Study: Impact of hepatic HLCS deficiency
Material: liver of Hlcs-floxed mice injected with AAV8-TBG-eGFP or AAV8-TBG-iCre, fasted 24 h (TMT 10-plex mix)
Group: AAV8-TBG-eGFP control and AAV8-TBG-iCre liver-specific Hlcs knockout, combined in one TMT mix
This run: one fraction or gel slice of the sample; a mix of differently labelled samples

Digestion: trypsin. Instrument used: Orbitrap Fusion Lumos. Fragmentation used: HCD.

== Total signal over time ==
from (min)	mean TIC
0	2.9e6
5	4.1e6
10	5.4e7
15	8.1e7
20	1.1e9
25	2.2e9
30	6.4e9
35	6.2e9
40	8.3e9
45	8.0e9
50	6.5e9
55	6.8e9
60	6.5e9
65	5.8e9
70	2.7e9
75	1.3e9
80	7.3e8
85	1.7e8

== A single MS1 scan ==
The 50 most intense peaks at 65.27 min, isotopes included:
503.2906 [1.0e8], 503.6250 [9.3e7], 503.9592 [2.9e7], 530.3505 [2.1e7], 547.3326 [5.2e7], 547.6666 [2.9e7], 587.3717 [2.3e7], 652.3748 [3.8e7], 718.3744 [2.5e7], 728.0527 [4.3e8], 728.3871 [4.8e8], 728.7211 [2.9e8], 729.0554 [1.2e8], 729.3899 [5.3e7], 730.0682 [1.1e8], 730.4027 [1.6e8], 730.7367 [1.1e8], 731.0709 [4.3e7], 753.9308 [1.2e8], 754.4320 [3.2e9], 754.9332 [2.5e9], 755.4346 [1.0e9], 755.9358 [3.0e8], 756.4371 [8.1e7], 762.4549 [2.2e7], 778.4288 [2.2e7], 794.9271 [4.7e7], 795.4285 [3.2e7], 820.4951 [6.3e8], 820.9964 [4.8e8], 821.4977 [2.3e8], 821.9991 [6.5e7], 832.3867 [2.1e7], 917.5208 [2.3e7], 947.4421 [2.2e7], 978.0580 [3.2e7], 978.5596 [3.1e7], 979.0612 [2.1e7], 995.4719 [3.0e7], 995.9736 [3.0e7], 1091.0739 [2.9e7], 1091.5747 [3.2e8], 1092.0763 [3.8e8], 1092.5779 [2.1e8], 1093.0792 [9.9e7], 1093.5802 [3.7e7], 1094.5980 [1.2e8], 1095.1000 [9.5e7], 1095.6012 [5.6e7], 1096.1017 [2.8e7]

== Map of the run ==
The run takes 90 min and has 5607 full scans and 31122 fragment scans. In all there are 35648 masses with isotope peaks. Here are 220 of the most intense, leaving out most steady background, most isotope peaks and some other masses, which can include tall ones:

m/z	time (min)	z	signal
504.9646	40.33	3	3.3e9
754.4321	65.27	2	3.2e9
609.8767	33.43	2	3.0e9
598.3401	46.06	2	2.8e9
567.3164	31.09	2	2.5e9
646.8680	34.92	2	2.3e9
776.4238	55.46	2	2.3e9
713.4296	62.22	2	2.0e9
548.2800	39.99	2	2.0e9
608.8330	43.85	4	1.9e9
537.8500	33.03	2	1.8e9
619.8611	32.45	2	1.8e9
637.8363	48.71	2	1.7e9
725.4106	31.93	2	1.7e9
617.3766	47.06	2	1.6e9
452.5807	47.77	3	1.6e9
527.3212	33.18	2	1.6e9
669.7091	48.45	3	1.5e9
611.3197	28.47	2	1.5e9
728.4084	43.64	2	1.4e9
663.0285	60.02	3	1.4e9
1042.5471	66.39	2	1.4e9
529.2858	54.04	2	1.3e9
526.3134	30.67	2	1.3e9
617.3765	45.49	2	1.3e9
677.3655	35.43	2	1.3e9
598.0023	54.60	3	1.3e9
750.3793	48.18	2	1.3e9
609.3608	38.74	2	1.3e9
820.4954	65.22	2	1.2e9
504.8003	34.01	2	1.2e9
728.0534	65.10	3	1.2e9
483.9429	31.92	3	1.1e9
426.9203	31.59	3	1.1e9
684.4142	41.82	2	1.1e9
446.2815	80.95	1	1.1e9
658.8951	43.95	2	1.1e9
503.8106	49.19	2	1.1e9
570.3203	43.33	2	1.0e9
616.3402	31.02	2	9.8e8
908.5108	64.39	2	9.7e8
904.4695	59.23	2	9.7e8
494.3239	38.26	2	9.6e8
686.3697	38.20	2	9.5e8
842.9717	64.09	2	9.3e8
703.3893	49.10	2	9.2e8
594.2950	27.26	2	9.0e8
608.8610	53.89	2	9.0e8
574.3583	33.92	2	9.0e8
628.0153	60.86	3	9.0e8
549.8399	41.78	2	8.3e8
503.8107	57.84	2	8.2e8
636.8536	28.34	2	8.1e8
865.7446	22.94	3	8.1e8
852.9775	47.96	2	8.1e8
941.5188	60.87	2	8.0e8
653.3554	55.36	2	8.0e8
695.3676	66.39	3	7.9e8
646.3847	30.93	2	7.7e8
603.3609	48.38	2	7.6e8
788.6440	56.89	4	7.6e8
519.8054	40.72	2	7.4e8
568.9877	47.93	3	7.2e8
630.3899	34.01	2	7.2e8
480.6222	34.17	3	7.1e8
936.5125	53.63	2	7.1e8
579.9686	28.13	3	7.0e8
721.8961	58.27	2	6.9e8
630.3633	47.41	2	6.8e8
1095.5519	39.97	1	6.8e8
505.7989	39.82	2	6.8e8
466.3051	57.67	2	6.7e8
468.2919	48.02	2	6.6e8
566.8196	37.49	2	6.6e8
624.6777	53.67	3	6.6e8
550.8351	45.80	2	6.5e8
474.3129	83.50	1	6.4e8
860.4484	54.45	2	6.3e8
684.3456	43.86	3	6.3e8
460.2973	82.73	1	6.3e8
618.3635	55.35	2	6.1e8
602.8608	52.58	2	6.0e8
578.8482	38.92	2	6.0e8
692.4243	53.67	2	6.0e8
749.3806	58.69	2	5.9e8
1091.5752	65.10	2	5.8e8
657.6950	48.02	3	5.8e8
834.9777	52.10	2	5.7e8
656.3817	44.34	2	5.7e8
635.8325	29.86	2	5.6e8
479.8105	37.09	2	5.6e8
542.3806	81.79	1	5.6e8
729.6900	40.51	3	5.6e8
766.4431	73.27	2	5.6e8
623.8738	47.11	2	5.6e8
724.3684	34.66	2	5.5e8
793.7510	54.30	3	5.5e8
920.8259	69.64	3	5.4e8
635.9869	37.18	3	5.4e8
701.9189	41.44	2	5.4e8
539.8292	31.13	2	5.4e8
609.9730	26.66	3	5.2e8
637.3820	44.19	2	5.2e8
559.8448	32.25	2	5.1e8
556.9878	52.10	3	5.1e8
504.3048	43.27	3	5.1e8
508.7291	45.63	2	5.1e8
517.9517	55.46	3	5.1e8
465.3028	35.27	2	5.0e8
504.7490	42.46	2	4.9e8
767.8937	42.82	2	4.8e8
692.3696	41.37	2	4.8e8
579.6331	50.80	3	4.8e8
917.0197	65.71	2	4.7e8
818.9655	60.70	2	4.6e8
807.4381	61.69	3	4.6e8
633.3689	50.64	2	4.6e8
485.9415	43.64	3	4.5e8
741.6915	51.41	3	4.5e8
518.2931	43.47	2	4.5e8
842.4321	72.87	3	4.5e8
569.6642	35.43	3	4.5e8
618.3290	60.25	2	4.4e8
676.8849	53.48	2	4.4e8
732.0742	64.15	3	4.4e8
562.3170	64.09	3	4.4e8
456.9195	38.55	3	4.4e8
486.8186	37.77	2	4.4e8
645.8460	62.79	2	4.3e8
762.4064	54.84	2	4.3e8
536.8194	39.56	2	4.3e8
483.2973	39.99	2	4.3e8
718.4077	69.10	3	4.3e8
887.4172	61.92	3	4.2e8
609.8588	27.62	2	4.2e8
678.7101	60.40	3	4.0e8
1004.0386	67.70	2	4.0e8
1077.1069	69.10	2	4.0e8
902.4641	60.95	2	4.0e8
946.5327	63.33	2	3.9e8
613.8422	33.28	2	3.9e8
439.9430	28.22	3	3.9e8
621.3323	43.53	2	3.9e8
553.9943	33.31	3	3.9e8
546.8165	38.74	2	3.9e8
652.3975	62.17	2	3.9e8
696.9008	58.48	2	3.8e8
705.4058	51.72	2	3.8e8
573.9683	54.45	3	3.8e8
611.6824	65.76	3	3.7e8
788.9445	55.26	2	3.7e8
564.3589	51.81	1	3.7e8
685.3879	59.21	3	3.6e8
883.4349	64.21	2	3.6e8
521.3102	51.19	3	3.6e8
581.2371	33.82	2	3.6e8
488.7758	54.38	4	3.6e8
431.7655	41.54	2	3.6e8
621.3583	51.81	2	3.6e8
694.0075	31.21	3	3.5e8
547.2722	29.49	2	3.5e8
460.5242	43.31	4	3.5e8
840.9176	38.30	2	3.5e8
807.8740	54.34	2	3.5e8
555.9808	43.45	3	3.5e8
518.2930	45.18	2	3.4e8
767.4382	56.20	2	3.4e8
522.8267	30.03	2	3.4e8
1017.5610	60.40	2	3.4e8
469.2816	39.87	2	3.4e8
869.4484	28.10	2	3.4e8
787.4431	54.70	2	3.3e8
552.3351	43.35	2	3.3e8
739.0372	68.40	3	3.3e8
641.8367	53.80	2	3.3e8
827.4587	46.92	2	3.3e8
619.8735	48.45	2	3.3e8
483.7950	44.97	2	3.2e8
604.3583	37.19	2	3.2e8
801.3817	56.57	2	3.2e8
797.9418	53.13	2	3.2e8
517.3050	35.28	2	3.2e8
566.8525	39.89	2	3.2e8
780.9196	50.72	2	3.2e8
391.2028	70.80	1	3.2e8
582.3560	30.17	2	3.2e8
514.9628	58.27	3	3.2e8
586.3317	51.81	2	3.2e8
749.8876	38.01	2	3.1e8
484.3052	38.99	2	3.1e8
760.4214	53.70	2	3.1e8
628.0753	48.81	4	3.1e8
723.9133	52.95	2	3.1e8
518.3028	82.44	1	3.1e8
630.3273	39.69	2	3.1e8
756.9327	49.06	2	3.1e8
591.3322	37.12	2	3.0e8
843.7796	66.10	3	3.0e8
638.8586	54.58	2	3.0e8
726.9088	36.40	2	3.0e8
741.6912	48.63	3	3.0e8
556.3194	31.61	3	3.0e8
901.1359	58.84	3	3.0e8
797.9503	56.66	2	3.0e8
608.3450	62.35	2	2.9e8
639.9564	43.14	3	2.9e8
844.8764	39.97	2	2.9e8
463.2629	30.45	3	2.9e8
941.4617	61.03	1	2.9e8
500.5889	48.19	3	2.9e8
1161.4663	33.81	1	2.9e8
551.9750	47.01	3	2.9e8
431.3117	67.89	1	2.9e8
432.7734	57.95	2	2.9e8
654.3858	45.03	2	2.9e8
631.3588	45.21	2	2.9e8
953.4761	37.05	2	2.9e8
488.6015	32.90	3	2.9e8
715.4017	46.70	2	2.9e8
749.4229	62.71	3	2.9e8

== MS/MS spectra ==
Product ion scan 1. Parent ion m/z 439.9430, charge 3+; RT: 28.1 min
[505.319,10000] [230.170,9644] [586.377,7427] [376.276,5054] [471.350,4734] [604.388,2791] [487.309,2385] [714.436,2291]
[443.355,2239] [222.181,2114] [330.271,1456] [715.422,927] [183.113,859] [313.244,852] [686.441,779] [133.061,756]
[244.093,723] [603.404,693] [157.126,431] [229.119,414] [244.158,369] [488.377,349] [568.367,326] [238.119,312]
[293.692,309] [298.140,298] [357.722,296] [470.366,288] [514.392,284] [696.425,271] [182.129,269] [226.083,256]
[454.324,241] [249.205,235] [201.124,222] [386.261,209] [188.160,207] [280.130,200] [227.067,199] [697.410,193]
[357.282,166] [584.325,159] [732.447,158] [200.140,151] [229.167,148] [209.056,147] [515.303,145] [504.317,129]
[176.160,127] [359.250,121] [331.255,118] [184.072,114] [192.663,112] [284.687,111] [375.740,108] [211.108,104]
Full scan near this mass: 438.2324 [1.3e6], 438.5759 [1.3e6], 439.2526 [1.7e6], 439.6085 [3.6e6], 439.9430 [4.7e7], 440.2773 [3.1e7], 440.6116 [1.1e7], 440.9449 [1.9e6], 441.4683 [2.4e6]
Annotated peaks:
mz,ion
376.276,y1
505.319,y2
604.388,y3
732.447,y4
471.350,b2
586.377,b3
293.692,b3++
714.436,b4
357.722,b4++
359.250,y1-NH3
487.309,y2-H2O
244.158,y2-H2O++
715.422,y4-NH3
454.324,b2-NH3
568.367,b3-H2O
284.687,b3-H2O++
696.425,b4-H2O
697.410,b4-NH3
330.271,a1
443.355,a2
686.441,a4
201.124,int(LD-CO)
229.119,int(LD)
244.093,int(DQ)
230.170,intact tag
Top hit: K[TMT6plex]LDQVEK[TMT6plex]
ID confidence: 65%
Not ruled out: [TMT6plex]-KLDQVEK[TMT6plex] (10%)

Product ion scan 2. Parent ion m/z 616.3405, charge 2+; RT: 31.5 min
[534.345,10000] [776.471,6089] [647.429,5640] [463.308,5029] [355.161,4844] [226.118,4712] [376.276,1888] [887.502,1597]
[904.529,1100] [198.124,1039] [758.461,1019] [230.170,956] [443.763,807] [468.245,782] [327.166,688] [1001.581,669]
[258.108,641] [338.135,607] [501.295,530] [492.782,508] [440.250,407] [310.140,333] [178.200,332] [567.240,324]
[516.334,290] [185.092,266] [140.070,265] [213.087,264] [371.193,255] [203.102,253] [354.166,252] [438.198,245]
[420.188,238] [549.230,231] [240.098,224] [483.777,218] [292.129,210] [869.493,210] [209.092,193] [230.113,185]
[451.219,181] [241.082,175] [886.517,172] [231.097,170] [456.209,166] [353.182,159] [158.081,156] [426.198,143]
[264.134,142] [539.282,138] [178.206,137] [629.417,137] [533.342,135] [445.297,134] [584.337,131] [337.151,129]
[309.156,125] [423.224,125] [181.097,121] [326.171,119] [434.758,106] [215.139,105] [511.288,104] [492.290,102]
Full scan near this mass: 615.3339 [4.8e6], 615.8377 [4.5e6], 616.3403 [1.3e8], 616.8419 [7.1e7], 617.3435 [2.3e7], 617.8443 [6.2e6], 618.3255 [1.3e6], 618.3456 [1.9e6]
Annotated peaks:
mz,ion
376.276,y1
463.308,y2
534.345,y3
647.429,y4
776.471,y5
904.529,y6
1001.581,y7
501.295,y7++
231.097,b2
456.209,b4
445.297,y2-H2O
516.334,y3-H2O
629.417,y4-H2O
758.461,y5-H2O
886.517,y6-H2O
887.502,y6-NH3
443.763,y6-H2O++
492.290,y7-H2O++
492.782,y7-NH3++
213.087,b2-H2O
310.140,b3-H2O
438.198,b4-H2O
567.240,b5-H2O
203.102,a2
198.124,int(PQ-CO)
226.118,int(PQ)
230.113,int(QE-CO)
240.098,int(QE-H2O)
258.108,int(QE)
309.156,int(TPQ-H2O)
327.166,int(TPQ)
337.151,int(PQE-H2O)
353.182,int(QEI-H2O)
355.161,int(PQE)
371.193,int(QEI)
468.245,int(PQEI)
539.282,int(PQEIA)
230.170,intact tag
Top hit: ETPQEIASK[TMT6plex]
ID confidence: 99%

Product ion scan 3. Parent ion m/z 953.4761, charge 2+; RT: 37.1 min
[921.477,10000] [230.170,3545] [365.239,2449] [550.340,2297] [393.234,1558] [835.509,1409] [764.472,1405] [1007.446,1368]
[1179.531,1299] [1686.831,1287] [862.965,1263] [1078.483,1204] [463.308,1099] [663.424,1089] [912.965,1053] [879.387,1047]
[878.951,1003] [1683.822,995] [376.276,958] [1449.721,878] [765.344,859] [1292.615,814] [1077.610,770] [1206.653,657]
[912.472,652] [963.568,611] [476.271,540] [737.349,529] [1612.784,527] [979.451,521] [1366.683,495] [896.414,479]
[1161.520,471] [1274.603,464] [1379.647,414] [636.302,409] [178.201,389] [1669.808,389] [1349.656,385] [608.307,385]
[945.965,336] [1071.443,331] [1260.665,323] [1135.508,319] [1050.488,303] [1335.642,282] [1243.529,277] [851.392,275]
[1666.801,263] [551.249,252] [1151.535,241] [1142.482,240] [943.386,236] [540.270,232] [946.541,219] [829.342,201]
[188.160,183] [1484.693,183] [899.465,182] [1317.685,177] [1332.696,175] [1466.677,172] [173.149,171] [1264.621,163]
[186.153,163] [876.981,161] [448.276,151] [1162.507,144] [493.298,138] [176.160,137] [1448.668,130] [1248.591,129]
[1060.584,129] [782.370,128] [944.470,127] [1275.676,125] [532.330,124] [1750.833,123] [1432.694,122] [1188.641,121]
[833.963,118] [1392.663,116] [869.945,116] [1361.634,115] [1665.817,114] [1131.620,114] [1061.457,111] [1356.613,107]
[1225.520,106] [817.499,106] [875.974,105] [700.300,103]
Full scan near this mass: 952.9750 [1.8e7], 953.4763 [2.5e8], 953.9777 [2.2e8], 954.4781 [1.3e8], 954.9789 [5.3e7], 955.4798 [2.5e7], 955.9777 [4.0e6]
Annotated peaks:
mz,ion
376.276,y1
463.308,y2
550.340,y3
663.424,y4
764.472,y5
835.509,y6
963.568,y7
1077.610,y8
1206.653,y9
1366.683,y10
393.234,b1
540.270,b2
700.300,b3
829.342,b4
943.386,b5
1071.443,b6
1142.482,b7
1243.529,b8
1356.613,b9
532.330,y3-H2O
817.499,y6-H2O
946.541,y7-NH3
1060.584,y8-NH3
1188.641,y9-H2O
1349.656,y10-NH3
1449.721,y11-CH4SO
476.271,b2-CH4SO
636.302,b3-CH4SO
765.344,b4-CH4SO
879.387,b5-CH4SO
1007.446,b6-CH4SO
1078.483,b7-CH4SO
1179.531,b8-CH4SO
1225.520,b8-H2O
1292.615,b9-CH4SO
1379.647,b10-CH4SO
1466.677,b11-CH4SO
365.239,a1
921.477,precursor-CH4SO++
944.470,precursor-H2O++
230.170,intact tag
Top hit: [TMT6plex]-YM[Oxidation]C[Carbamidomethyl]ENQATISSK[TMT6plex]
ID confidence: 99%

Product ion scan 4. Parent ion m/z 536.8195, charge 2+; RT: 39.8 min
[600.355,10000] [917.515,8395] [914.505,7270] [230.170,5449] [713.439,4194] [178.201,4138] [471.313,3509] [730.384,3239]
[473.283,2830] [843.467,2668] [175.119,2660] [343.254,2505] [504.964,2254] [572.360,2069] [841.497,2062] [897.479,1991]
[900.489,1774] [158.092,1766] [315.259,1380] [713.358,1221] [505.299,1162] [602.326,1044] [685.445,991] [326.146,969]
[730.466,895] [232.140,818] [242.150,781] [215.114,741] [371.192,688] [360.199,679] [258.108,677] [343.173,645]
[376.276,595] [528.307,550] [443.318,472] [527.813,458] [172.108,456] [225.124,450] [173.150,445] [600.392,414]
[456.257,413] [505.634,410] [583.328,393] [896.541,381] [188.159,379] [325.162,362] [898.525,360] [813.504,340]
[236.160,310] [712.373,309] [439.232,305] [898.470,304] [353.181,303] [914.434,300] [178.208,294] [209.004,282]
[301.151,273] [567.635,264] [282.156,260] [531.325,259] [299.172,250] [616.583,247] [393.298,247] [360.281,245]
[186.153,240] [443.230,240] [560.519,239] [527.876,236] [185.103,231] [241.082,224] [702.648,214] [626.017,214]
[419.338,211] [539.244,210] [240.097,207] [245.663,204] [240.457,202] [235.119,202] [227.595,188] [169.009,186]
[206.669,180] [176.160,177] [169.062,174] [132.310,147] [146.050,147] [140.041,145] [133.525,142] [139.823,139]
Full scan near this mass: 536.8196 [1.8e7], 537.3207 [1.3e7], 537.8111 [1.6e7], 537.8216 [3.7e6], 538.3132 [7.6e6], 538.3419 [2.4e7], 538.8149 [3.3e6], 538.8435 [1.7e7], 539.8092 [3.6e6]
Annotated peaks:
mz,ion
175.119,y1
232.140,y2
360.199,y3
473.283,y4
602.326,y5
730.384,y6
343.254,b1
471.313,b2
600.355,b3
713.439,b4
841.497,b5
898.525,b6
158.092,y1-NH3
215.114,y2-NH3
343.173,y3-NH3
456.257,y4-NH3
712.373,y6-H2O
713.358,y6-NH3
583.328,b3-NH3
315.259,a1
443.318,a2
572.360,a3
685.445,a4
813.504,a5
527.813,precursor-H2O++
528.307,precursor-NH3++
240.097,int(QE-H2O)
242.150,int(LQ)
258.108,int(QE)
299.172,int(LQG)
353.181,int(QEL-H2O)
371.192,int(QEL)
230.170,intact tag
Top hit: [TMT6plex]-LQELQGR
ID confidence: 95%

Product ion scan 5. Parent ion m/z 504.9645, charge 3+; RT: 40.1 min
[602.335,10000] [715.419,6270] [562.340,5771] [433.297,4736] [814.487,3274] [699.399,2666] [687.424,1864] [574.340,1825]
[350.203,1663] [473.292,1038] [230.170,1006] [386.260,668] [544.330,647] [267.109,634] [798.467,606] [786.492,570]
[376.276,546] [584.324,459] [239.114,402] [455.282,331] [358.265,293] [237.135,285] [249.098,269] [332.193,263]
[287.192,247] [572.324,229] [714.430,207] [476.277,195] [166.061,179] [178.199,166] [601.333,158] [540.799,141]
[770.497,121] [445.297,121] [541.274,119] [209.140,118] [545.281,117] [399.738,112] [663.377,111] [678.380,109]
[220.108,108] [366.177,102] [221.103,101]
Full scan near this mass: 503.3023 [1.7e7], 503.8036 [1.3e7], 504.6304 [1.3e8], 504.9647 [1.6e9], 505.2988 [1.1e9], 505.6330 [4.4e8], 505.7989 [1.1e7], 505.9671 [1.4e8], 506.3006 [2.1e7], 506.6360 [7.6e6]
Annotated peaks:
mz,ion
376.276,y1
433.297,y2
562.340,y3
699.399,y4
350.203,y4++
798.467,y5
399.738,y5++
287.192,b1
386.260,b2
473.292,b3
602.335,b4
715.419,b5
814.487,b6
476.277,b7++
540.799,b8++
544.330,y3-H2O
455.282,b3-H2O
584.324,b4-H2O
358.265,a2
445.297,a3
574.340,a4
687.424,a5
786.492,a6
209.140,int(VH-CO)
237.135,int(VH)
239.114,int(HE-CO)
249.098,int(HE-H2O)
267.109,int(HE)
366.177,int(VHE)
230.170,intact tag
Top hit: [TMT6plex]-GVSEIVHEGK[TMT6plex]
ID confidence: 99%

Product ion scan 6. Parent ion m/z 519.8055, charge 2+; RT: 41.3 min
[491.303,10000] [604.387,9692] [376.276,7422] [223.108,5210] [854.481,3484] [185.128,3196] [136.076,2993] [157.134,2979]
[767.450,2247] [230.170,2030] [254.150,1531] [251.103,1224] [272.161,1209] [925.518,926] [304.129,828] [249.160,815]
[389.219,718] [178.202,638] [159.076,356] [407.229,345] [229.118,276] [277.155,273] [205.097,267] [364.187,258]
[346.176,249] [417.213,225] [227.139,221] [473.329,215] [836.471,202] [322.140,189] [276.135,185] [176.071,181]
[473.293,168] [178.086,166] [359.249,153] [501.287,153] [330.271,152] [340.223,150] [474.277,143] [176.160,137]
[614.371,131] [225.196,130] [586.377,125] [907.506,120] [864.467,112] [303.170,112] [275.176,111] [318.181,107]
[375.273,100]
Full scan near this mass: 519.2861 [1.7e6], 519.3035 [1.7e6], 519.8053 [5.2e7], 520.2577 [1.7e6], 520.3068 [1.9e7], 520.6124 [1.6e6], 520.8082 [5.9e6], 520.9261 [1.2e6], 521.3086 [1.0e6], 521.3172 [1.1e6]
Annotated peaks:
mz,ion
376.276,y1
491.303,y2
604.387,y3
767.450,y4
854.481,y5
925.518,y6
185.128,b2
272.161,b3
359.249,y1-NH3
473.293,y2-H2O
474.277,y2-NH3
586.377,y3-H2O
836.471,y5-H2O
907.506,y6-H2O
254.150,b3-H2O
417.213,b4-H2O
157.134,a2
159.076,int(AS)
223.108,int(SY-CO)
229.118,int(LD)
249.160,int(YL-CO)
251.103,int(SY)
277.155,int(YL)
304.129,int(ASY-H2O)
322.140,int(ASY)
346.176,int(SYL-H2O)
364.187,int(SYL)
136.076,imm. Y
230.170,intact tag
Top hit: LASYLDK[TMT6plex]
ID confidence: 99%

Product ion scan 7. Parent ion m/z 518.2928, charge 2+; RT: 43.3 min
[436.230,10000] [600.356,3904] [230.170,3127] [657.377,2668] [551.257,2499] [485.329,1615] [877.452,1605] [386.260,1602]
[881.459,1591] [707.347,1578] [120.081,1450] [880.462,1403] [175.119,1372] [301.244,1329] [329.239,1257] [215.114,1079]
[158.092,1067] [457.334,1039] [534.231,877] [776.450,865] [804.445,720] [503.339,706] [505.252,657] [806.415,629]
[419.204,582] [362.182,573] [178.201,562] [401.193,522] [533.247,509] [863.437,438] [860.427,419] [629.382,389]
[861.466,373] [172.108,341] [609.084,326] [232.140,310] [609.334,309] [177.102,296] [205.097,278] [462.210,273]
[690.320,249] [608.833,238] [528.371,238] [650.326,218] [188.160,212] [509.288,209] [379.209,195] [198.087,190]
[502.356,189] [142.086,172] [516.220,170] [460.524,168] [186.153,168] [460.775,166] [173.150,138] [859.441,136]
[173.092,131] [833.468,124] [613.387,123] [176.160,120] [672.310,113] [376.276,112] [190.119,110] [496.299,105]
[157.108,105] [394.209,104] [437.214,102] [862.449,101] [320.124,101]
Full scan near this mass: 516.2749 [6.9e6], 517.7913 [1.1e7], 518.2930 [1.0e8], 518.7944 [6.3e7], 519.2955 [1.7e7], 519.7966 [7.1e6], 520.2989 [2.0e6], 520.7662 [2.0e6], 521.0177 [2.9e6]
Annotated peaks:
mz,ion
175.119,y1
232.140,y2
379.209,y3
436.230,y4
551.257,y5
650.326,y6
707.347,y7
329.239,b1
386.260,b2
485.329,b3
600.356,b4
657.377,b5
804.445,b6
861.466,b7
157.108,y1-H2O
158.092,y1-NH3
215.114,y2-NH3
362.182,y3-NH3
419.204,y4-NH3
534.231,y5-NH3
690.320,y7-NH3
301.244,a1
457.334,a3
629.382,a5
776.450,a6
833.468,a7
509.288,precursor-H2O++
177.102,int(GF-CO)
205.097,int(GF)
320.124,int(N[Deamidated]GF)
120.081,imm. F
230.170,intact tag
Top hit: [TMT6plex]-VGVN[Deamidated]GFGR
ID confidence: 99%

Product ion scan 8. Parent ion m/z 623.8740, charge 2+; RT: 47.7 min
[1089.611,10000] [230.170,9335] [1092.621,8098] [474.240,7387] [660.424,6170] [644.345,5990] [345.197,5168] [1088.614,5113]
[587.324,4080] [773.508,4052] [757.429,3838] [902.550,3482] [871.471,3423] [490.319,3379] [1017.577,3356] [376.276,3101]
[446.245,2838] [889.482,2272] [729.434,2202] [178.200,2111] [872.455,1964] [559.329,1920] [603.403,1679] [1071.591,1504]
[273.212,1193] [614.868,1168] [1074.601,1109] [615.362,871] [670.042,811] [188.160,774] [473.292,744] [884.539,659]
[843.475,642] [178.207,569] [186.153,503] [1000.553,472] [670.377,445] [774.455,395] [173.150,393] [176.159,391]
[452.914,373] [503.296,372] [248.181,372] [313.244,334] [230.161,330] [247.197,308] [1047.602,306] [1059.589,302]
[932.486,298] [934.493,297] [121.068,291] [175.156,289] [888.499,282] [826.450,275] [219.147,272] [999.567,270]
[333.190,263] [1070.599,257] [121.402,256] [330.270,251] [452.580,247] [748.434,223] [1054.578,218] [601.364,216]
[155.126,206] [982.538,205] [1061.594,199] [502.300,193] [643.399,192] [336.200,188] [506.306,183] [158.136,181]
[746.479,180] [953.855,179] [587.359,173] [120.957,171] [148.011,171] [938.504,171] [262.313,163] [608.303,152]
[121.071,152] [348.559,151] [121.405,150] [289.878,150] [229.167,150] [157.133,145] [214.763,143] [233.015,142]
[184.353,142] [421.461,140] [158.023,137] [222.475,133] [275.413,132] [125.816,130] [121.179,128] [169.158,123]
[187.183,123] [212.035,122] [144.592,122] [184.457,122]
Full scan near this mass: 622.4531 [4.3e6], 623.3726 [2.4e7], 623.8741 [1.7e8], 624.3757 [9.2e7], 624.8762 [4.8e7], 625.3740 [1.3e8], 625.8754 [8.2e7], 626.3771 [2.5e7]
Annotated peaks:
mz,ion
376.276,y1
490.319,y2
603.403,y3
660.424,y4
773.508,y5
902.550,y6
345.197,b1
474.240,b2
587.324,b3
644.345,b4
757.429,b5
871.471,b6
473.292,y2-NH3
643.399,y4-NH3
884.539,y6-H2O
446.245,a2
559.329,a3
729.434,a5
843.475,a6
614.868,precursor-H2O++
615.362,precursor-NH3++
230.170,intact tag
Top hit: [TMT6plex]-DELGLNK[TMT6plex]
ID confidence: 99%

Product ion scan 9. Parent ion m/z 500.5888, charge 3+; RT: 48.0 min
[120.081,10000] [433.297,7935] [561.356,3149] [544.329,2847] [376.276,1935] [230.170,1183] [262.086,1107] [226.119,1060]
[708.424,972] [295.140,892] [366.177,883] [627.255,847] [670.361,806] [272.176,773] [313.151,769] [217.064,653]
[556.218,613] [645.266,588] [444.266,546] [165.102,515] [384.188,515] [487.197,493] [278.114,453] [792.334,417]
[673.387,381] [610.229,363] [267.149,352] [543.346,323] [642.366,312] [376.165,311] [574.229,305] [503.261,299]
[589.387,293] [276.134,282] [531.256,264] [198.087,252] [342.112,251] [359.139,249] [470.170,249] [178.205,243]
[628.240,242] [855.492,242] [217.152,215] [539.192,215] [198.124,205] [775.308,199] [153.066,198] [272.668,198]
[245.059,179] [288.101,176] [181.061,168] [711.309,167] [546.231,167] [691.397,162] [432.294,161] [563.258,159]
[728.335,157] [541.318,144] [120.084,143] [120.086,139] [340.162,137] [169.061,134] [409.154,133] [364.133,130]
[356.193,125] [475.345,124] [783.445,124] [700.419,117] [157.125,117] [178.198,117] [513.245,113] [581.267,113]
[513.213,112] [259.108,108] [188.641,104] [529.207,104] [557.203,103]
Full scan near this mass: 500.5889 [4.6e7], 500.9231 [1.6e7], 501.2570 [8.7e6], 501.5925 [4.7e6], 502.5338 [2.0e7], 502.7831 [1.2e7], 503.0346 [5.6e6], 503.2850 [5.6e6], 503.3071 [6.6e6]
Annotated peaks:
mz,ion
376.276,y1
188.641,y1++
433.297,y2
217.152,y2++
561.356,y3
708.424,y4
855.492,y5
262.086,b2
359.139,b3
487.197,b4
574.229,b5
645.266,b6
792.334,b7
543.346,y3-H2O
544.329,y3-NH3
272.668,y3-NH3++
691.397,y4-NH3
198.087,b2-CH4SO
245.059,b2-NH3
295.140,b3-CH4SO
342.112,b3-NH3
470.170,b4-NH3
556.218,b5-H2O
557.203,b5-NH3
581.267,b6-CH4SO
627.255,b6-H2O
628.240,b6-NH3
728.335,b7-CH4SO
775.308,b7-NH3
546.231,a5
198.124,int(PQ-CO)
226.119,int(PQ)
276.134,int(FQ)
313.151,int(PQS)
340.162,int(NPQ)
384.188,int(PQSA)
531.256,int(PQSAF)
120.081,imm. F
230.170,intact tag
Top hit: M[Oxidation]NPQSAFFQGK[TMT6plex]
ID confidence: 99%

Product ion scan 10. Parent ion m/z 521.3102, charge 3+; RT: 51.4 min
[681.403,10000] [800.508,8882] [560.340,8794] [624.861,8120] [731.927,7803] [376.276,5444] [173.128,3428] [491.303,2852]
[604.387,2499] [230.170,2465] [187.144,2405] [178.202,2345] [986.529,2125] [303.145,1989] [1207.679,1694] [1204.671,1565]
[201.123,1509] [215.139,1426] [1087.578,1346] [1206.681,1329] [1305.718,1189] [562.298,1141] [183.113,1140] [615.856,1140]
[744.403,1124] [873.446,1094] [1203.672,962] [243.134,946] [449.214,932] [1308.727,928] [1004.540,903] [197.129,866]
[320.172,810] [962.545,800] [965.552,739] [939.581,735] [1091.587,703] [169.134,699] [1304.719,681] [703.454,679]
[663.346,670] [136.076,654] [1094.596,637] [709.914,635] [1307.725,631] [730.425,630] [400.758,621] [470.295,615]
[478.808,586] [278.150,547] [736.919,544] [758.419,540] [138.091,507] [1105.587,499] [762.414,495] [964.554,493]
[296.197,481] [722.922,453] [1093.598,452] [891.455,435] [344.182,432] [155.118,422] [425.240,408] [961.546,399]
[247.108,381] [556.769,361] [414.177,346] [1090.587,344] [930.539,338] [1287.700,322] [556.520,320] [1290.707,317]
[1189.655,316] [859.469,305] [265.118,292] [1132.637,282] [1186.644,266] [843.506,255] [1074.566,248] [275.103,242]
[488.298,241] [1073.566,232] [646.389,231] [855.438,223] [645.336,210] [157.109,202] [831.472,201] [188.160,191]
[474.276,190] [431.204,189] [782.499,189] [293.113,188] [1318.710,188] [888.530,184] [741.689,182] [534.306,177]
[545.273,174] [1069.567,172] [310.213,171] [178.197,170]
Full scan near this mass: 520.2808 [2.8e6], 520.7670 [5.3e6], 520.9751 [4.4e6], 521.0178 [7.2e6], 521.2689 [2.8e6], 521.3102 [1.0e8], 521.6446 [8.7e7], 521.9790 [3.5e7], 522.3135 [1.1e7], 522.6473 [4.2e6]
Annotated peaks:
mz,ion
376.276,y1
491.303,y2
604.387,y3
703.454,y4
800.508,y5
400.758,y5++
478.808,y6++
560.340,y7++
624.861,y8++
681.403,y9++
731.927,y10++
201.123,b2
762.414,b6
859.469,b7
1186.644,b10
474.276,y2-NH3
782.499,y5-H2O
939.581,y6-NH3
470.295,y6-NH3++
615.856,y8-H2O++
722.922,y10-H2O++
183.113,b2-H2O
296.197,b3-H2O
425.240,b4-H2O
744.403,b6-H2O
173.128,a2
831.472,a7
169.134,int(PV-CO)
187.144,int(TL-CO)
197.129,int(PV)
215.139,int(TL)
243.134,int(LE)
265.118,int(EY-CO)
275.103,int(EY-H2O)
293.113,int(EY)
310.213,int(PVI)
320.172,int(YR)
344.182,int(TLE)
431.204,int(EYR-H2O)
449.214,int(EYR)
562.298,int(LEYR)
136.076,imm. Y
230.170,intact tag
Top hit: VTLEYRPVIDK[TMT6plex]
ID confidence: 99%

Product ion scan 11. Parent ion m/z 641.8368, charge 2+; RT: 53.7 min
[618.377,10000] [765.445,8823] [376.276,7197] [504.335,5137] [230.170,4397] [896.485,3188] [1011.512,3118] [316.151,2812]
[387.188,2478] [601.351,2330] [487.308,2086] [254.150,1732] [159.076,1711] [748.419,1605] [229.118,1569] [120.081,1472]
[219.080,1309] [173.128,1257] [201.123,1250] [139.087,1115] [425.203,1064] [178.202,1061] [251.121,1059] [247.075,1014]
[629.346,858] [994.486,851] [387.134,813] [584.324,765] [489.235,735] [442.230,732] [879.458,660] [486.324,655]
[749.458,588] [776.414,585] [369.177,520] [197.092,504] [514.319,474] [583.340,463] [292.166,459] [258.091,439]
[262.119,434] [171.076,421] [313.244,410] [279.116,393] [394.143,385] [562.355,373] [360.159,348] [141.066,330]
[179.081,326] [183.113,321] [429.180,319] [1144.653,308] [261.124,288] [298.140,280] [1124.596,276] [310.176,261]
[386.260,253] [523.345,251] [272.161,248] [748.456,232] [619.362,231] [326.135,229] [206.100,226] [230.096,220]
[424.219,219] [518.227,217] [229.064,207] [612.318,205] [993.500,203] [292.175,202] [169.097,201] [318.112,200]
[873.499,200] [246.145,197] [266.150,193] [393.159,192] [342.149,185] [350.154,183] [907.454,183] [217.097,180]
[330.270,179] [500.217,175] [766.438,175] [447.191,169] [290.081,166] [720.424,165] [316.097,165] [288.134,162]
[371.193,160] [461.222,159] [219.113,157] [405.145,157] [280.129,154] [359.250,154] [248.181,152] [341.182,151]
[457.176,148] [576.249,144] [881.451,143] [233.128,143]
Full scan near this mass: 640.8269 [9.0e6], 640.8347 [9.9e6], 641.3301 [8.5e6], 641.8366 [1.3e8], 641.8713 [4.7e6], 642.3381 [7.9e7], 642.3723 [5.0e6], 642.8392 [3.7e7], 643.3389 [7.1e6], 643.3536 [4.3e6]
Annotated peaks:
mz,ion
376.276,y1
504.335,y2
618.377,y3
765.445,y4
896.485,y5
1011.512,y6
1124.596,y7
159.076,b2
272.161,b3
387.188,b4
518.227,b5
359.250,y1-NH3
486.324,y2-H2O
487.308,y2-NH3
601.351,y3-NH3
748.419,y4-NH3
879.458,y5-NH3
993.500,y6-H2O
994.486,y6-NH3
141.066,b2-H2O
254.150,b3-H2O
369.177,b4-H2O
500.217,b5-H2O
173.128,int(SL-CO)
183.113,int(SL-H2O)
201.123,int(SL)
219.080,int(DM-CO)
229.118,int(LD)
247.075,int(DM)
251.121,int(MF-CO)
262.119,int(FN)
279.116,int(MF)
298.140,int(SLD-H2O)
316.151,int(SLD)
360.159,int(LDM)
393.159,int(MFN)
394.143,int(DMF)
447.191,int(SLDM)
120.081,imm. F
230.170,intact tag
Top hit: ASLDMFNQK[TMT6plex]
ID confidence: 99%

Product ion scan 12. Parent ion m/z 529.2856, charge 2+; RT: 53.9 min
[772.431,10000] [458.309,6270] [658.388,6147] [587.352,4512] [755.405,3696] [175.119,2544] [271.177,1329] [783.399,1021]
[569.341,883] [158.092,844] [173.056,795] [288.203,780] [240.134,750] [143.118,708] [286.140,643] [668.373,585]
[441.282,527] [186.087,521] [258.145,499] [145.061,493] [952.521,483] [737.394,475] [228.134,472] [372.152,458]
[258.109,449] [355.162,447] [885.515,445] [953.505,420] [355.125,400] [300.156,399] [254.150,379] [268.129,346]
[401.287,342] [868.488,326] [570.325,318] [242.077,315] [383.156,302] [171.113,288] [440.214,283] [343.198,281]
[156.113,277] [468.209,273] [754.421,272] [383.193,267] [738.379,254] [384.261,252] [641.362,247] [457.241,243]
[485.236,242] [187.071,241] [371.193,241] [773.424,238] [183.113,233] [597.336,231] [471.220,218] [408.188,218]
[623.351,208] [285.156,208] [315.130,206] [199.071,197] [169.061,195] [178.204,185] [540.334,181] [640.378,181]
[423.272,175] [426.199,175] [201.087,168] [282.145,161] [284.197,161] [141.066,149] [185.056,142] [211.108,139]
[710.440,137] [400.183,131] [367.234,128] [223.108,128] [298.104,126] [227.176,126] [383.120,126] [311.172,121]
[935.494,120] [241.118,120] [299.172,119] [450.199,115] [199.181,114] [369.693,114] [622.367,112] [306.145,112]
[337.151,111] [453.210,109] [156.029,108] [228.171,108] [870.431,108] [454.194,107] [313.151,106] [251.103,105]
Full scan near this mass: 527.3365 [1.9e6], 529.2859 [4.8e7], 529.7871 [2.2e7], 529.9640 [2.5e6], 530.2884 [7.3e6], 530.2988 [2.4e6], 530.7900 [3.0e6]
Annotated peaks:
mz,ion
175.119,y1
288.203,y2
401.287,y3
458.309,y4
587.352,y5
658.388,y6
772.431,y7
885.515,y8
173.056,b2
286.140,b3
400.183,b4
471.220,b5
158.092,y1-NH3
271.177,y2-NH3
384.261,y3-NH3
441.282,y4-NH3
569.341,y5-H2O
570.325,y5-NH3
640.378,y6-H2O
641.362,y6-NH3
754.421,y7-H2O
755.405,y7-NH3
868.488,y8-NH3
268.129,b3-H2O
383.156,b4-NH3
453.210,b5-H2O
454.194,b5-NH3
145.061,a2
258.145,a3
143.118,int(GL-CO)
169.061,int(EG-H2O)
171.113,int(GL)
186.087,int(NA)
187.071,int(EG)
199.181,int(LL-CO)
201.087,int(AE)
227.176,int(LL)
228.134,int(LN)
258.109,int(AEG)
282.145,int(EGL-H2O)
284.197,int(GLL)
285.156,int(GLN)
299.172,int(LNA)
300.156,int(EGL)
315.130,int(NAE)
371.193,int(AEGL)
372.152,int(NAEG)
Top hit: DGLNAEGLLR
ID confidence: 99%

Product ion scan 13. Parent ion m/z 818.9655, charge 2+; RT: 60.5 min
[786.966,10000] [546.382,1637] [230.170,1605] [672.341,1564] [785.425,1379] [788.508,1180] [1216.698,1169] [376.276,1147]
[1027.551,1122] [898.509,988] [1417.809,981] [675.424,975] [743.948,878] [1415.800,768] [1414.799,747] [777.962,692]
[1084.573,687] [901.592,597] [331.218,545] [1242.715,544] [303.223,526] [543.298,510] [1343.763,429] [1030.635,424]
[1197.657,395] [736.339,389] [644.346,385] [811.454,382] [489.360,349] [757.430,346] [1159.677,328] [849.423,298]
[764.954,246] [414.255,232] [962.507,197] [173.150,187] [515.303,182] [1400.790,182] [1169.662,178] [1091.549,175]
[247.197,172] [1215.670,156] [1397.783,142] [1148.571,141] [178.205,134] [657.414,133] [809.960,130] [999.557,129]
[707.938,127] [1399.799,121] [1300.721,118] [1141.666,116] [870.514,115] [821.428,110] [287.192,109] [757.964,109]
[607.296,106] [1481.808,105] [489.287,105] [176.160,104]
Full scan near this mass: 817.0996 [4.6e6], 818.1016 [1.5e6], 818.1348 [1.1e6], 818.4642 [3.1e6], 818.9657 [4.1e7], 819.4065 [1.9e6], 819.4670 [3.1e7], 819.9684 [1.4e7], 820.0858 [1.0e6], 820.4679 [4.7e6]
Annotated peaks:
mz,ion
376.276,y1
489.360,y2
546.382,y3
675.424,y4
788.508,y5
901.592,y6
1030.635,y7
1159.677,y8
331.218,b1
607.296,b3
736.339,b4
849.423,b5
962.507,b6
1091.549,b7
1148.571,b8
657.414,y4-H2O
1141.666,y8-H2O
1242.715,y9-CH4SO
414.255,b2-CH4SO
543.298,b3-CH4SO
672.341,b4-CH4SO
785.425,b5-CH4SO
898.509,b6-CH4SO
1027.551,b7-CH4SO
1084.573,b8-CH4SO
1197.657,b9-CH4SO
303.223,a1
821.428,a5
786.966,precursor-CH4SO++
809.960,precursor-H2O++
230.170,intact tag
Top hit: [TMT6plex]-TM[Oxidation]EEILEGLK[TMT6plex]
ID confidence: 99%

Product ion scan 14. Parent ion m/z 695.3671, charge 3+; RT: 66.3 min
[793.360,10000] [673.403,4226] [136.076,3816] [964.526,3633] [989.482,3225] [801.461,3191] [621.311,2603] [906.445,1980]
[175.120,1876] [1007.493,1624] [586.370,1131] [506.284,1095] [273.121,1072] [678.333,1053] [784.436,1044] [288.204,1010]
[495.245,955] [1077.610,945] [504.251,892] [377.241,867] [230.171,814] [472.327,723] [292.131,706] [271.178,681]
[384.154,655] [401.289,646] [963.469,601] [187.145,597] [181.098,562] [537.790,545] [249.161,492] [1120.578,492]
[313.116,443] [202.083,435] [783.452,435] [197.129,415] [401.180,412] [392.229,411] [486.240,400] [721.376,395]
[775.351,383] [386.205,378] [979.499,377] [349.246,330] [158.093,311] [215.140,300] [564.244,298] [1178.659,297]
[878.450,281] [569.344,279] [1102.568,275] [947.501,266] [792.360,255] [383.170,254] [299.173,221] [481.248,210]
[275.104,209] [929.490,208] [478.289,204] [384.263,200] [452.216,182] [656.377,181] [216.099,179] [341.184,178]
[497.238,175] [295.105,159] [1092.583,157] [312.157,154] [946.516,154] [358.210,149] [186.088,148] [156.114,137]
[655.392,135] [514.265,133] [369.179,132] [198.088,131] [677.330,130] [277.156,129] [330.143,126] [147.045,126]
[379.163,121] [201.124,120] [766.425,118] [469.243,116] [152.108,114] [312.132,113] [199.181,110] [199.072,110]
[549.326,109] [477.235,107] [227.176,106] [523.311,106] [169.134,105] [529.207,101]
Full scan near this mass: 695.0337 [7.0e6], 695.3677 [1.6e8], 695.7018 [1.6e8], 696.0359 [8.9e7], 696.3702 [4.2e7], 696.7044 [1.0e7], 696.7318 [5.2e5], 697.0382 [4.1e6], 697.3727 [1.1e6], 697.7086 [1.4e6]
Annotated peaks:
mz,ion
175.120,y1
288.204,y2
401.289,y3
472.327,y4
586.370,y5
673.403,y6
801.461,y7
964.526,y8
1077.610,y9
1178.659,y10
377.241,b1
506.284,b2
621.311,b3
678.333,b4
793.360,b5
906.445,b6
1007.493,b7
1120.578,b8
158.093,y1-NH3
271.178,y2-NH3
384.263,y3-NH3
569.344,y5-NH3
655.392,y6-H2O
656.377,y6-NH3
783.452,y7-H2O
784.436,y7-NH3
392.229,y7-H2O++
946.516,y8-H2O
947.501,y8-NH3
775.351,b5-H2O
989.482,b7-H2O
1102.568,b8-H2O
349.246,a1
478.289,a2
878.450,a6
979.499,a7
1092.583,a8
186.088,int(NA)
187.145,int(LT-CO)
197.129,int(LT-H2O)
198.088,int(QS-H2O)
199.181,int(IL-CO)
202.083,int(SN)
215.140,int(LT)
216.099,int(QS)
227.176,int(IL)
249.161,int(LY-CO)
273.121,int(SNA)
277.156,int(LY)
292.131,int(YQ)
299.173,int(NAI)
312.132,int(QSN-H2O)
330.143,int(QSN)
379.163,int(YQS)
386.205,int(SNAI)
401.180,int(QSNA)
136.076,imm. Y
230.171,intact tag
Top hit: [TMT6plex]-FEDGDLTLYQSNAILR
ID confidence: 99%

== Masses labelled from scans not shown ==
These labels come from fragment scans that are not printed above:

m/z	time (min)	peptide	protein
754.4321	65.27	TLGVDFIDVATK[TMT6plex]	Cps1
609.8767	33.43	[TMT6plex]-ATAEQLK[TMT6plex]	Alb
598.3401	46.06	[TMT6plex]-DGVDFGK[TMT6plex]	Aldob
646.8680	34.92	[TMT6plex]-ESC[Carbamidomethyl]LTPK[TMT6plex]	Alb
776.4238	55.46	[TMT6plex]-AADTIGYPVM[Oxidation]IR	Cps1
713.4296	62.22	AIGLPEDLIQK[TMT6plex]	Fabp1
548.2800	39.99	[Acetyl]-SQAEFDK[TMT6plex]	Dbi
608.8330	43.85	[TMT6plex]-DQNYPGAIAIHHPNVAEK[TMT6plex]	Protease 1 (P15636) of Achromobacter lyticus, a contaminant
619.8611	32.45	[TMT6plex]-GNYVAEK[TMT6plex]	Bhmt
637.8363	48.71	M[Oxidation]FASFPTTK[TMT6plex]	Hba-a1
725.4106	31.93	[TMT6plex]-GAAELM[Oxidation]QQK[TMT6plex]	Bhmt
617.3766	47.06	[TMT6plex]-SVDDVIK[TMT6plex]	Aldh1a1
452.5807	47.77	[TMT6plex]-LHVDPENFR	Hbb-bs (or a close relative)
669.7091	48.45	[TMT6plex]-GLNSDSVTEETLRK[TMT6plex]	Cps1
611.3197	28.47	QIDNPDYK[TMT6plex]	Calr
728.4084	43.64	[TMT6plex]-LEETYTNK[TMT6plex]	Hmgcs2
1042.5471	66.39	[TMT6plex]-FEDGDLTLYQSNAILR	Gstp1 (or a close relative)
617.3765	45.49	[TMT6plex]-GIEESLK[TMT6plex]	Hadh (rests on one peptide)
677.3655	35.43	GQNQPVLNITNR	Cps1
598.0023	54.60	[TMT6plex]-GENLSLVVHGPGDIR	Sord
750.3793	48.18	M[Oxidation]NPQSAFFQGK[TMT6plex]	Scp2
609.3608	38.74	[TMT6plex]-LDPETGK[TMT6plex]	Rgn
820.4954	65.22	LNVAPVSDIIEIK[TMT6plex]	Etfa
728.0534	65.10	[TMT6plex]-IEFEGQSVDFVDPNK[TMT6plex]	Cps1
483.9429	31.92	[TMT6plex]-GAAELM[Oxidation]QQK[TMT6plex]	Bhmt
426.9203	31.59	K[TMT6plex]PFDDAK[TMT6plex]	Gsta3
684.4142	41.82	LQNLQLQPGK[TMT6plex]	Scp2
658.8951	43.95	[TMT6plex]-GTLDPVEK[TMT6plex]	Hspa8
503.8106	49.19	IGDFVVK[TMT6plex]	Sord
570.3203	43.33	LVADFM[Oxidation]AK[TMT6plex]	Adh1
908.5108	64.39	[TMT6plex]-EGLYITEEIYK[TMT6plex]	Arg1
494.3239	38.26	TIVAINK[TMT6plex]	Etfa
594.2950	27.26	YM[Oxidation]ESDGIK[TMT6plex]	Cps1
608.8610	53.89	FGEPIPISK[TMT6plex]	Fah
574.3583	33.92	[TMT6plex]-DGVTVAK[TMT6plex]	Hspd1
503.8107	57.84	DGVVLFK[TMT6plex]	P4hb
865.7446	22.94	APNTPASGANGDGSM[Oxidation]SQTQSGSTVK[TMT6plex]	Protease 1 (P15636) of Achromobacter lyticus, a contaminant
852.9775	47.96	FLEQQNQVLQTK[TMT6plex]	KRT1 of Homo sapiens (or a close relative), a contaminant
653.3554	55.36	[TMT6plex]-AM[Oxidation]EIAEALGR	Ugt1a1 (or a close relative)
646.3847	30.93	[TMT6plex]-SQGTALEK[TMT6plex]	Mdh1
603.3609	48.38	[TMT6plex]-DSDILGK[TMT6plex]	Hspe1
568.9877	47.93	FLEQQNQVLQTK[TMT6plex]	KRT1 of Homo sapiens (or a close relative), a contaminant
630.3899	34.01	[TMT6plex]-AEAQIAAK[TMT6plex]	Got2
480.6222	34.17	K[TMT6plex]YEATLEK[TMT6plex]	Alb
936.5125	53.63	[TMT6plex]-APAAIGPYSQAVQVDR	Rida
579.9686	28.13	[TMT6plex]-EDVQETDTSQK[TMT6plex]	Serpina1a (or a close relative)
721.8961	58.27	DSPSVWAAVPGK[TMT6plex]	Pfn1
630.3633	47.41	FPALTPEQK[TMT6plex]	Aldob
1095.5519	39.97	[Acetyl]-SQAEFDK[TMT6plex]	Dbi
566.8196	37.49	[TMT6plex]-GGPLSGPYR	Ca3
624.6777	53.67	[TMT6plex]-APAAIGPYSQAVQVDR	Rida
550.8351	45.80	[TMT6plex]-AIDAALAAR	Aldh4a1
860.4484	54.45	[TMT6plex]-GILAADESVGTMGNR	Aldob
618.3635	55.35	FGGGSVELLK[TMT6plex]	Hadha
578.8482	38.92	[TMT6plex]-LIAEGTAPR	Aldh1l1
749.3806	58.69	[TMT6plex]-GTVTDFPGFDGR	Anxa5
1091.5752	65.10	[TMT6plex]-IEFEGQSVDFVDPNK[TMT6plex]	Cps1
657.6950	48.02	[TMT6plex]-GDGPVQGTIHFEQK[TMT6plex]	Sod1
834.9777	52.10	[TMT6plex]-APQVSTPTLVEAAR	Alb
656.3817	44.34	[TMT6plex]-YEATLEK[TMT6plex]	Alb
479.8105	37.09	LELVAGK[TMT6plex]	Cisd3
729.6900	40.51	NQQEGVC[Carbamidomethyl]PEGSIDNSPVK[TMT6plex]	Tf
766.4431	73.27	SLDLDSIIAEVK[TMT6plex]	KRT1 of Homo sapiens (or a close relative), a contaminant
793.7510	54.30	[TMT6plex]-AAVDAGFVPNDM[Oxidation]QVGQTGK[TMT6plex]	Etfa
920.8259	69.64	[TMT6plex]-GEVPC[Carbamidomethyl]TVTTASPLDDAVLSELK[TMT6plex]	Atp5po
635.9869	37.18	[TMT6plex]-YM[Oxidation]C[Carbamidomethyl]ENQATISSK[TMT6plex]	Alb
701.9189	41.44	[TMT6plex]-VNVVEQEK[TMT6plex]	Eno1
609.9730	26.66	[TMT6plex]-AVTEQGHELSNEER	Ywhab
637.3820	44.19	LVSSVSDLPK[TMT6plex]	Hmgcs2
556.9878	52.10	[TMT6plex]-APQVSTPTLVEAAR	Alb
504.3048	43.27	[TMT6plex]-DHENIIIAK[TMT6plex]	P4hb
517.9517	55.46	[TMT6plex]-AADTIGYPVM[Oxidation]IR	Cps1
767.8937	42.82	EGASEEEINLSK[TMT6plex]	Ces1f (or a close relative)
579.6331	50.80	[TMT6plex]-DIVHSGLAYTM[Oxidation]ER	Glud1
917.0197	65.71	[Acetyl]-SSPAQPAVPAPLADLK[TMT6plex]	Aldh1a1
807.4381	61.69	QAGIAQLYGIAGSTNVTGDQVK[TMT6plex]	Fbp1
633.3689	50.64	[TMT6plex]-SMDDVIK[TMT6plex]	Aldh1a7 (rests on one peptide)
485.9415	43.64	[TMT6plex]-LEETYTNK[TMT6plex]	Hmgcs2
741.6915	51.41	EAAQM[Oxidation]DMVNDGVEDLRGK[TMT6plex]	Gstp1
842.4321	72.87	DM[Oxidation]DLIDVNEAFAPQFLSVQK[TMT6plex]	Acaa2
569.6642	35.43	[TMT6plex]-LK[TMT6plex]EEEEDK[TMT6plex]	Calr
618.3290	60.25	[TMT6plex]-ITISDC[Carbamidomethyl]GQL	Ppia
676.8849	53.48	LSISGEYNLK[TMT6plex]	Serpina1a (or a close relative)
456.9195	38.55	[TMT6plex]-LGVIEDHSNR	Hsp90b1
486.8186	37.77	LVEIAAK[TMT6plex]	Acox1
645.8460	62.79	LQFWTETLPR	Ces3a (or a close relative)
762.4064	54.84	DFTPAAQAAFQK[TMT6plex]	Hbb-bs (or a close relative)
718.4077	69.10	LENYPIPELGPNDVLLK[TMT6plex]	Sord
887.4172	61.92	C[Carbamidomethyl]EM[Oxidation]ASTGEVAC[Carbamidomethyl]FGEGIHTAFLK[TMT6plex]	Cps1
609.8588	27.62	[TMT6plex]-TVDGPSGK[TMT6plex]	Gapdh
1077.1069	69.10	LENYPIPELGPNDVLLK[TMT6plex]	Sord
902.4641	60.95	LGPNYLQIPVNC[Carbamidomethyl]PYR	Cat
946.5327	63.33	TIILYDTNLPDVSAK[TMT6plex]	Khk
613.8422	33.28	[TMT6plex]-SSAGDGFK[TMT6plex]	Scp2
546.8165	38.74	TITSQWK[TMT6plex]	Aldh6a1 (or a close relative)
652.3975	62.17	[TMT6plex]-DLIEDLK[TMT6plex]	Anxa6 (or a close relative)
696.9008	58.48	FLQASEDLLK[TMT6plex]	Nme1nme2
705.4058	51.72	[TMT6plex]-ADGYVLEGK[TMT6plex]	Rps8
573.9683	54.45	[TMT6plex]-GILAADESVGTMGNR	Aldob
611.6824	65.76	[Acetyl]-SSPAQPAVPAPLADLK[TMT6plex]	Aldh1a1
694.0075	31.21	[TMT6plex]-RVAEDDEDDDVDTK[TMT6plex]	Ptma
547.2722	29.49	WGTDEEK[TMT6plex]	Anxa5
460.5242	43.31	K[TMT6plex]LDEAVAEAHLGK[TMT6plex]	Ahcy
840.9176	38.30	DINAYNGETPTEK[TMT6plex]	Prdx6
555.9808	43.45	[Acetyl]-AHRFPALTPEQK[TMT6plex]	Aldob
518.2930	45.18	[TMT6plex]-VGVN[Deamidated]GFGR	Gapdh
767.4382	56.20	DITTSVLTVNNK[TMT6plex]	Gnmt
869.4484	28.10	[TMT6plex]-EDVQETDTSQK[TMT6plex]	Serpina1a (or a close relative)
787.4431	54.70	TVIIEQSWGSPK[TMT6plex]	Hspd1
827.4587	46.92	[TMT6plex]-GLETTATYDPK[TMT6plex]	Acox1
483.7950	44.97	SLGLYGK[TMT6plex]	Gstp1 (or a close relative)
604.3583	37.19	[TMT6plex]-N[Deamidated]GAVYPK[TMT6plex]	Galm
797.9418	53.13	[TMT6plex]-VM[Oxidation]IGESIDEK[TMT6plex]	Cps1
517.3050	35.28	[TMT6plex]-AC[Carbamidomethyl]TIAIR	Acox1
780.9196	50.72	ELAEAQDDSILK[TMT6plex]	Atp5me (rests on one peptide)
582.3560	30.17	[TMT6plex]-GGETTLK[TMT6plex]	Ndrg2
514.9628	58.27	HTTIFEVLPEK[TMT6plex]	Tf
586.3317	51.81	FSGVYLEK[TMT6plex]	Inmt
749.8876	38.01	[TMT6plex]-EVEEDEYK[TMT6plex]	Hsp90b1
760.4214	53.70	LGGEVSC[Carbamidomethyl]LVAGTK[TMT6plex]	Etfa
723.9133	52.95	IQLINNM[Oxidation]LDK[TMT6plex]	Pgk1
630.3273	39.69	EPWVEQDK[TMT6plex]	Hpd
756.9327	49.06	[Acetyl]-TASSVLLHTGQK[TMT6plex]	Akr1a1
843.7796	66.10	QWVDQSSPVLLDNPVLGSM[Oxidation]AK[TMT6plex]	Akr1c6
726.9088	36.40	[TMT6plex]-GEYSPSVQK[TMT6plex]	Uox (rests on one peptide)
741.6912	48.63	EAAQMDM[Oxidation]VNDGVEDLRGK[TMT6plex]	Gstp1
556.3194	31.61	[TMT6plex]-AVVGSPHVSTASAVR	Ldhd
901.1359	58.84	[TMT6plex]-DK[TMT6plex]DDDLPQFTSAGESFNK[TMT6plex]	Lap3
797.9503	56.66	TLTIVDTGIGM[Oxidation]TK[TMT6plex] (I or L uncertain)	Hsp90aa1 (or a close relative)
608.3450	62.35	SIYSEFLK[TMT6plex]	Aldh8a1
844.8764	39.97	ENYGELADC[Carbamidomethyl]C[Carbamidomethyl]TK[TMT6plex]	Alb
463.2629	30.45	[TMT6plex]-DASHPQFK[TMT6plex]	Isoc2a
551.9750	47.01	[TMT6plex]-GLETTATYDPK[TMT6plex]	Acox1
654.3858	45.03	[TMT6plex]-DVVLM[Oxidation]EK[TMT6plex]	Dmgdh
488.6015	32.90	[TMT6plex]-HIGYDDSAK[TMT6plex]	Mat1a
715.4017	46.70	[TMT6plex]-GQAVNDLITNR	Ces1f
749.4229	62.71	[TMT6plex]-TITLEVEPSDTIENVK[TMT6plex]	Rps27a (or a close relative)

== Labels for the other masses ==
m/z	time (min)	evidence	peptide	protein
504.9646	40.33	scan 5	[TMT6plex]-GVSEIVHEGK[TMT6plex]	Fabp1
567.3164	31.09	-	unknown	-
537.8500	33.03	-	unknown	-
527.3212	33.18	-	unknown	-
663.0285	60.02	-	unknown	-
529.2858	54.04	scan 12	DGLNAEGLLR	Rgn
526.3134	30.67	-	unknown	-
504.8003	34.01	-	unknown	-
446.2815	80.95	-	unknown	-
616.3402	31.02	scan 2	ETPQEIASK[TMT6plex]	Sord
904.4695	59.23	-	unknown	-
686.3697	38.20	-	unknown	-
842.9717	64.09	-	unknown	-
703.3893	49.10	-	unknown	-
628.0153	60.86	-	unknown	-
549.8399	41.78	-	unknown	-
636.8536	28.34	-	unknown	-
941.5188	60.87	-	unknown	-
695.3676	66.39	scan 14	[TMT6plex]-FEDGDLTLYQSNAILR	Gstp1 (or a close relative)
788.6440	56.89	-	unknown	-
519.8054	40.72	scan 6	LASYLDK[TMT6plex]	KRT9 of Homo sapiens (or a close relative), a contaminant
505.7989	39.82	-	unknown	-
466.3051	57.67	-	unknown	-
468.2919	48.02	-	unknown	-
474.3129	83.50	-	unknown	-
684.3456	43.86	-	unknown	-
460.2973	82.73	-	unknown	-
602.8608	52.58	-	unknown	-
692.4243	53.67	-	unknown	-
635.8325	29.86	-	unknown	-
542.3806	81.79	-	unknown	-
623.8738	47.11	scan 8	[TMT6plex]-DELGLNK[TMT6plex]	Cps1
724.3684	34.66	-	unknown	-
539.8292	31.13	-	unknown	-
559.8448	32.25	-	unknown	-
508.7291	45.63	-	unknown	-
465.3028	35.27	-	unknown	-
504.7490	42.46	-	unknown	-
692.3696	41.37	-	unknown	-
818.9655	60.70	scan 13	[TMT6plex]-TM[Oxidation]EEILEGLK[TMT6plex]	Serpina3k
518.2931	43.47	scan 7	[TMT6plex]-VGVN[Deamidated]GFGR	Gapdh
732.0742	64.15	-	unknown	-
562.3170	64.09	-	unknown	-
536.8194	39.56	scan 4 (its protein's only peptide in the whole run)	[TMT6plex]-LQELQGR	Apoa1 (or a close relative) (rests on one peptide)
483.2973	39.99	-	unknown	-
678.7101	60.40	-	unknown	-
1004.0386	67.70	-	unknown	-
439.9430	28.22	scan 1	K[TMT6plex]LDQVEK[TMT6plex] (uncertain)	Atp5po, if the peptide is right
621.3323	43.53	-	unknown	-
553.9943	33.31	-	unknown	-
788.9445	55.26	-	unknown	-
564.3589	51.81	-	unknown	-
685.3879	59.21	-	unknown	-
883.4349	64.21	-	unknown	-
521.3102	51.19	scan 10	VTLEYRPVIDK[TMT6plex]	Sdha
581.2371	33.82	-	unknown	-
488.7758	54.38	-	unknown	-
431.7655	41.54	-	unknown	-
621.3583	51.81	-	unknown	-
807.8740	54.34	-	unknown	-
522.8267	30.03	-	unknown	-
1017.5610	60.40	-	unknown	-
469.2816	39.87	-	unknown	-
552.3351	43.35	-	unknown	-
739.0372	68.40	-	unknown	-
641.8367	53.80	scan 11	ASLDMFNQK[TMT6plex]	Hmgcs2
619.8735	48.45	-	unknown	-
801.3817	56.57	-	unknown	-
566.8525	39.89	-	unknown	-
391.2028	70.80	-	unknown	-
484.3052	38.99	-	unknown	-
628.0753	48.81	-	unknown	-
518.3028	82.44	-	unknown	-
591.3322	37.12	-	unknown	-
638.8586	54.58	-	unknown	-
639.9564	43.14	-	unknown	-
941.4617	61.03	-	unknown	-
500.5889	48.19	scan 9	M[Oxidation]NPQSAFFQGK[TMT6plex]	Scp2
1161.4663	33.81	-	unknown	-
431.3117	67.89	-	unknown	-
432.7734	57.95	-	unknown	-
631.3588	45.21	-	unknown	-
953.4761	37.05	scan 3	[TMT6plex]-YM[Oxidation]C[Carbamidomethyl]ENQATISSK[TMT6plex]	Alb

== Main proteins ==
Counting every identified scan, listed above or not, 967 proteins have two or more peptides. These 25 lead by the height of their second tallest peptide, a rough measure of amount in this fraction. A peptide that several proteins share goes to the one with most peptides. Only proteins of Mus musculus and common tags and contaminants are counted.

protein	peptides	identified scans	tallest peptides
Carbamoyl-phosphate synthase [ammonia], mitochondrial (Cps1, Q8C196)	30	356	3.2e9 2.3e9 1.5e9
Albumin (Alb, P07724)	23	145	3.0e9 2.3e9 8.5e8
Fatty acid-binding protein, liver (Fabp1, P12710)	5	128	3.3e9 2.0e9 1.2e8
Betaine--homocysteine S-methyltransferase 1 (Bhmt, O35490)	15	130	1.8e9 1.7e9 6.2e8
Regucalcin (Rgn, Q64374)	10	43	1.3e9 1.3e9 8.4e7
Sterol carrier protein 2 (Scp2, P32020)	16	84	1.3e9 1.1e9 3.9e8
Sorbitol dehydrogenase (Sord, Q64442)	6	42	1.3e9 1.1e9 9.8e8
Electron transfer flavoprotein subunit alpha, mitochondrial (Etfa, Q99LC5)	6	24	1.2e9 9.6e8 5.5e8
Protease 1 (P15636, Achromobacter lyticus), a common contaminant	3	83	1.9e9 8.1e8 8.9e7
Fructose-bisphosphate aldolase B (Aldob, Q91Y97)	10	128	2.8e9 6.8e8 6.3e8
Keratin, type II cytoskeletal 1 (KRT1, P04264, Homo sapiens), a common contaminant	19	48	8.1e8 5.6e8 1.6e8
Hydroxymethylglutaryl-CoA synthase, mitochondrial (Hmgcs2, P54869)	11	29	1.4e9 5.2e8 3.3e8
Protein disulfide-isomerase (P4hb, P09103)	6	10	8.2e8 5.1e8 5.3e6
Aldehyde dehydrogenase 1A1 (Aldh1a1, P24549)	11	62	1.6e9 4.7e8 1.2e8
Heat shock cognate 71 kDa protein (Hspa8, P63017)	10	31	1.1e9 4.6e8 1.4e8
Glutathione S-transferase P 1 (Gstp1, P19157)	6	116	1.4e9 4.5e8 3.2e8
Calreticulin (Calr, P14211)	6	20	1.5e9 4.5e8 2.7e7
Glyceraldehyde-3-phosphate dehydrogenase (Gapdh, P16858)	5	18	6.4e8 4.5e8 4.2e8
Alpha-1-antitrypsin 1-1 (Serpina1a, P07758) (or a close relative)	9	46	7.0e8 4.4e8 6.5e7
Beta-globin (Hbb-bs, A8DUK4)	9	45	1.6e9 4.3e8 1.4e8
ATP synthase peripheral stalk subunit OSCP, mitochondrial (Atp5po, Q9DB20)	3	12	5.4e8 3.9e8 5.8e7
Annexin A5 (Anxa5, P48036)	4	15	5.9e8 3.5e8 1.8e8
60 kDa heat shock protein, mitochondrial (Hspd1, P63038)	14	163	9.0e8 3.3e8 2.4e8
Peroxisomal acyl-coenzyme A oxidase 1 (Acox1, Q9R0H0)	15	44	4.4e8 3.3e8 3.2e8
Serotransferrin (Tf, Q921I1)	12	33	5.6e8 3.2e8 1.0e8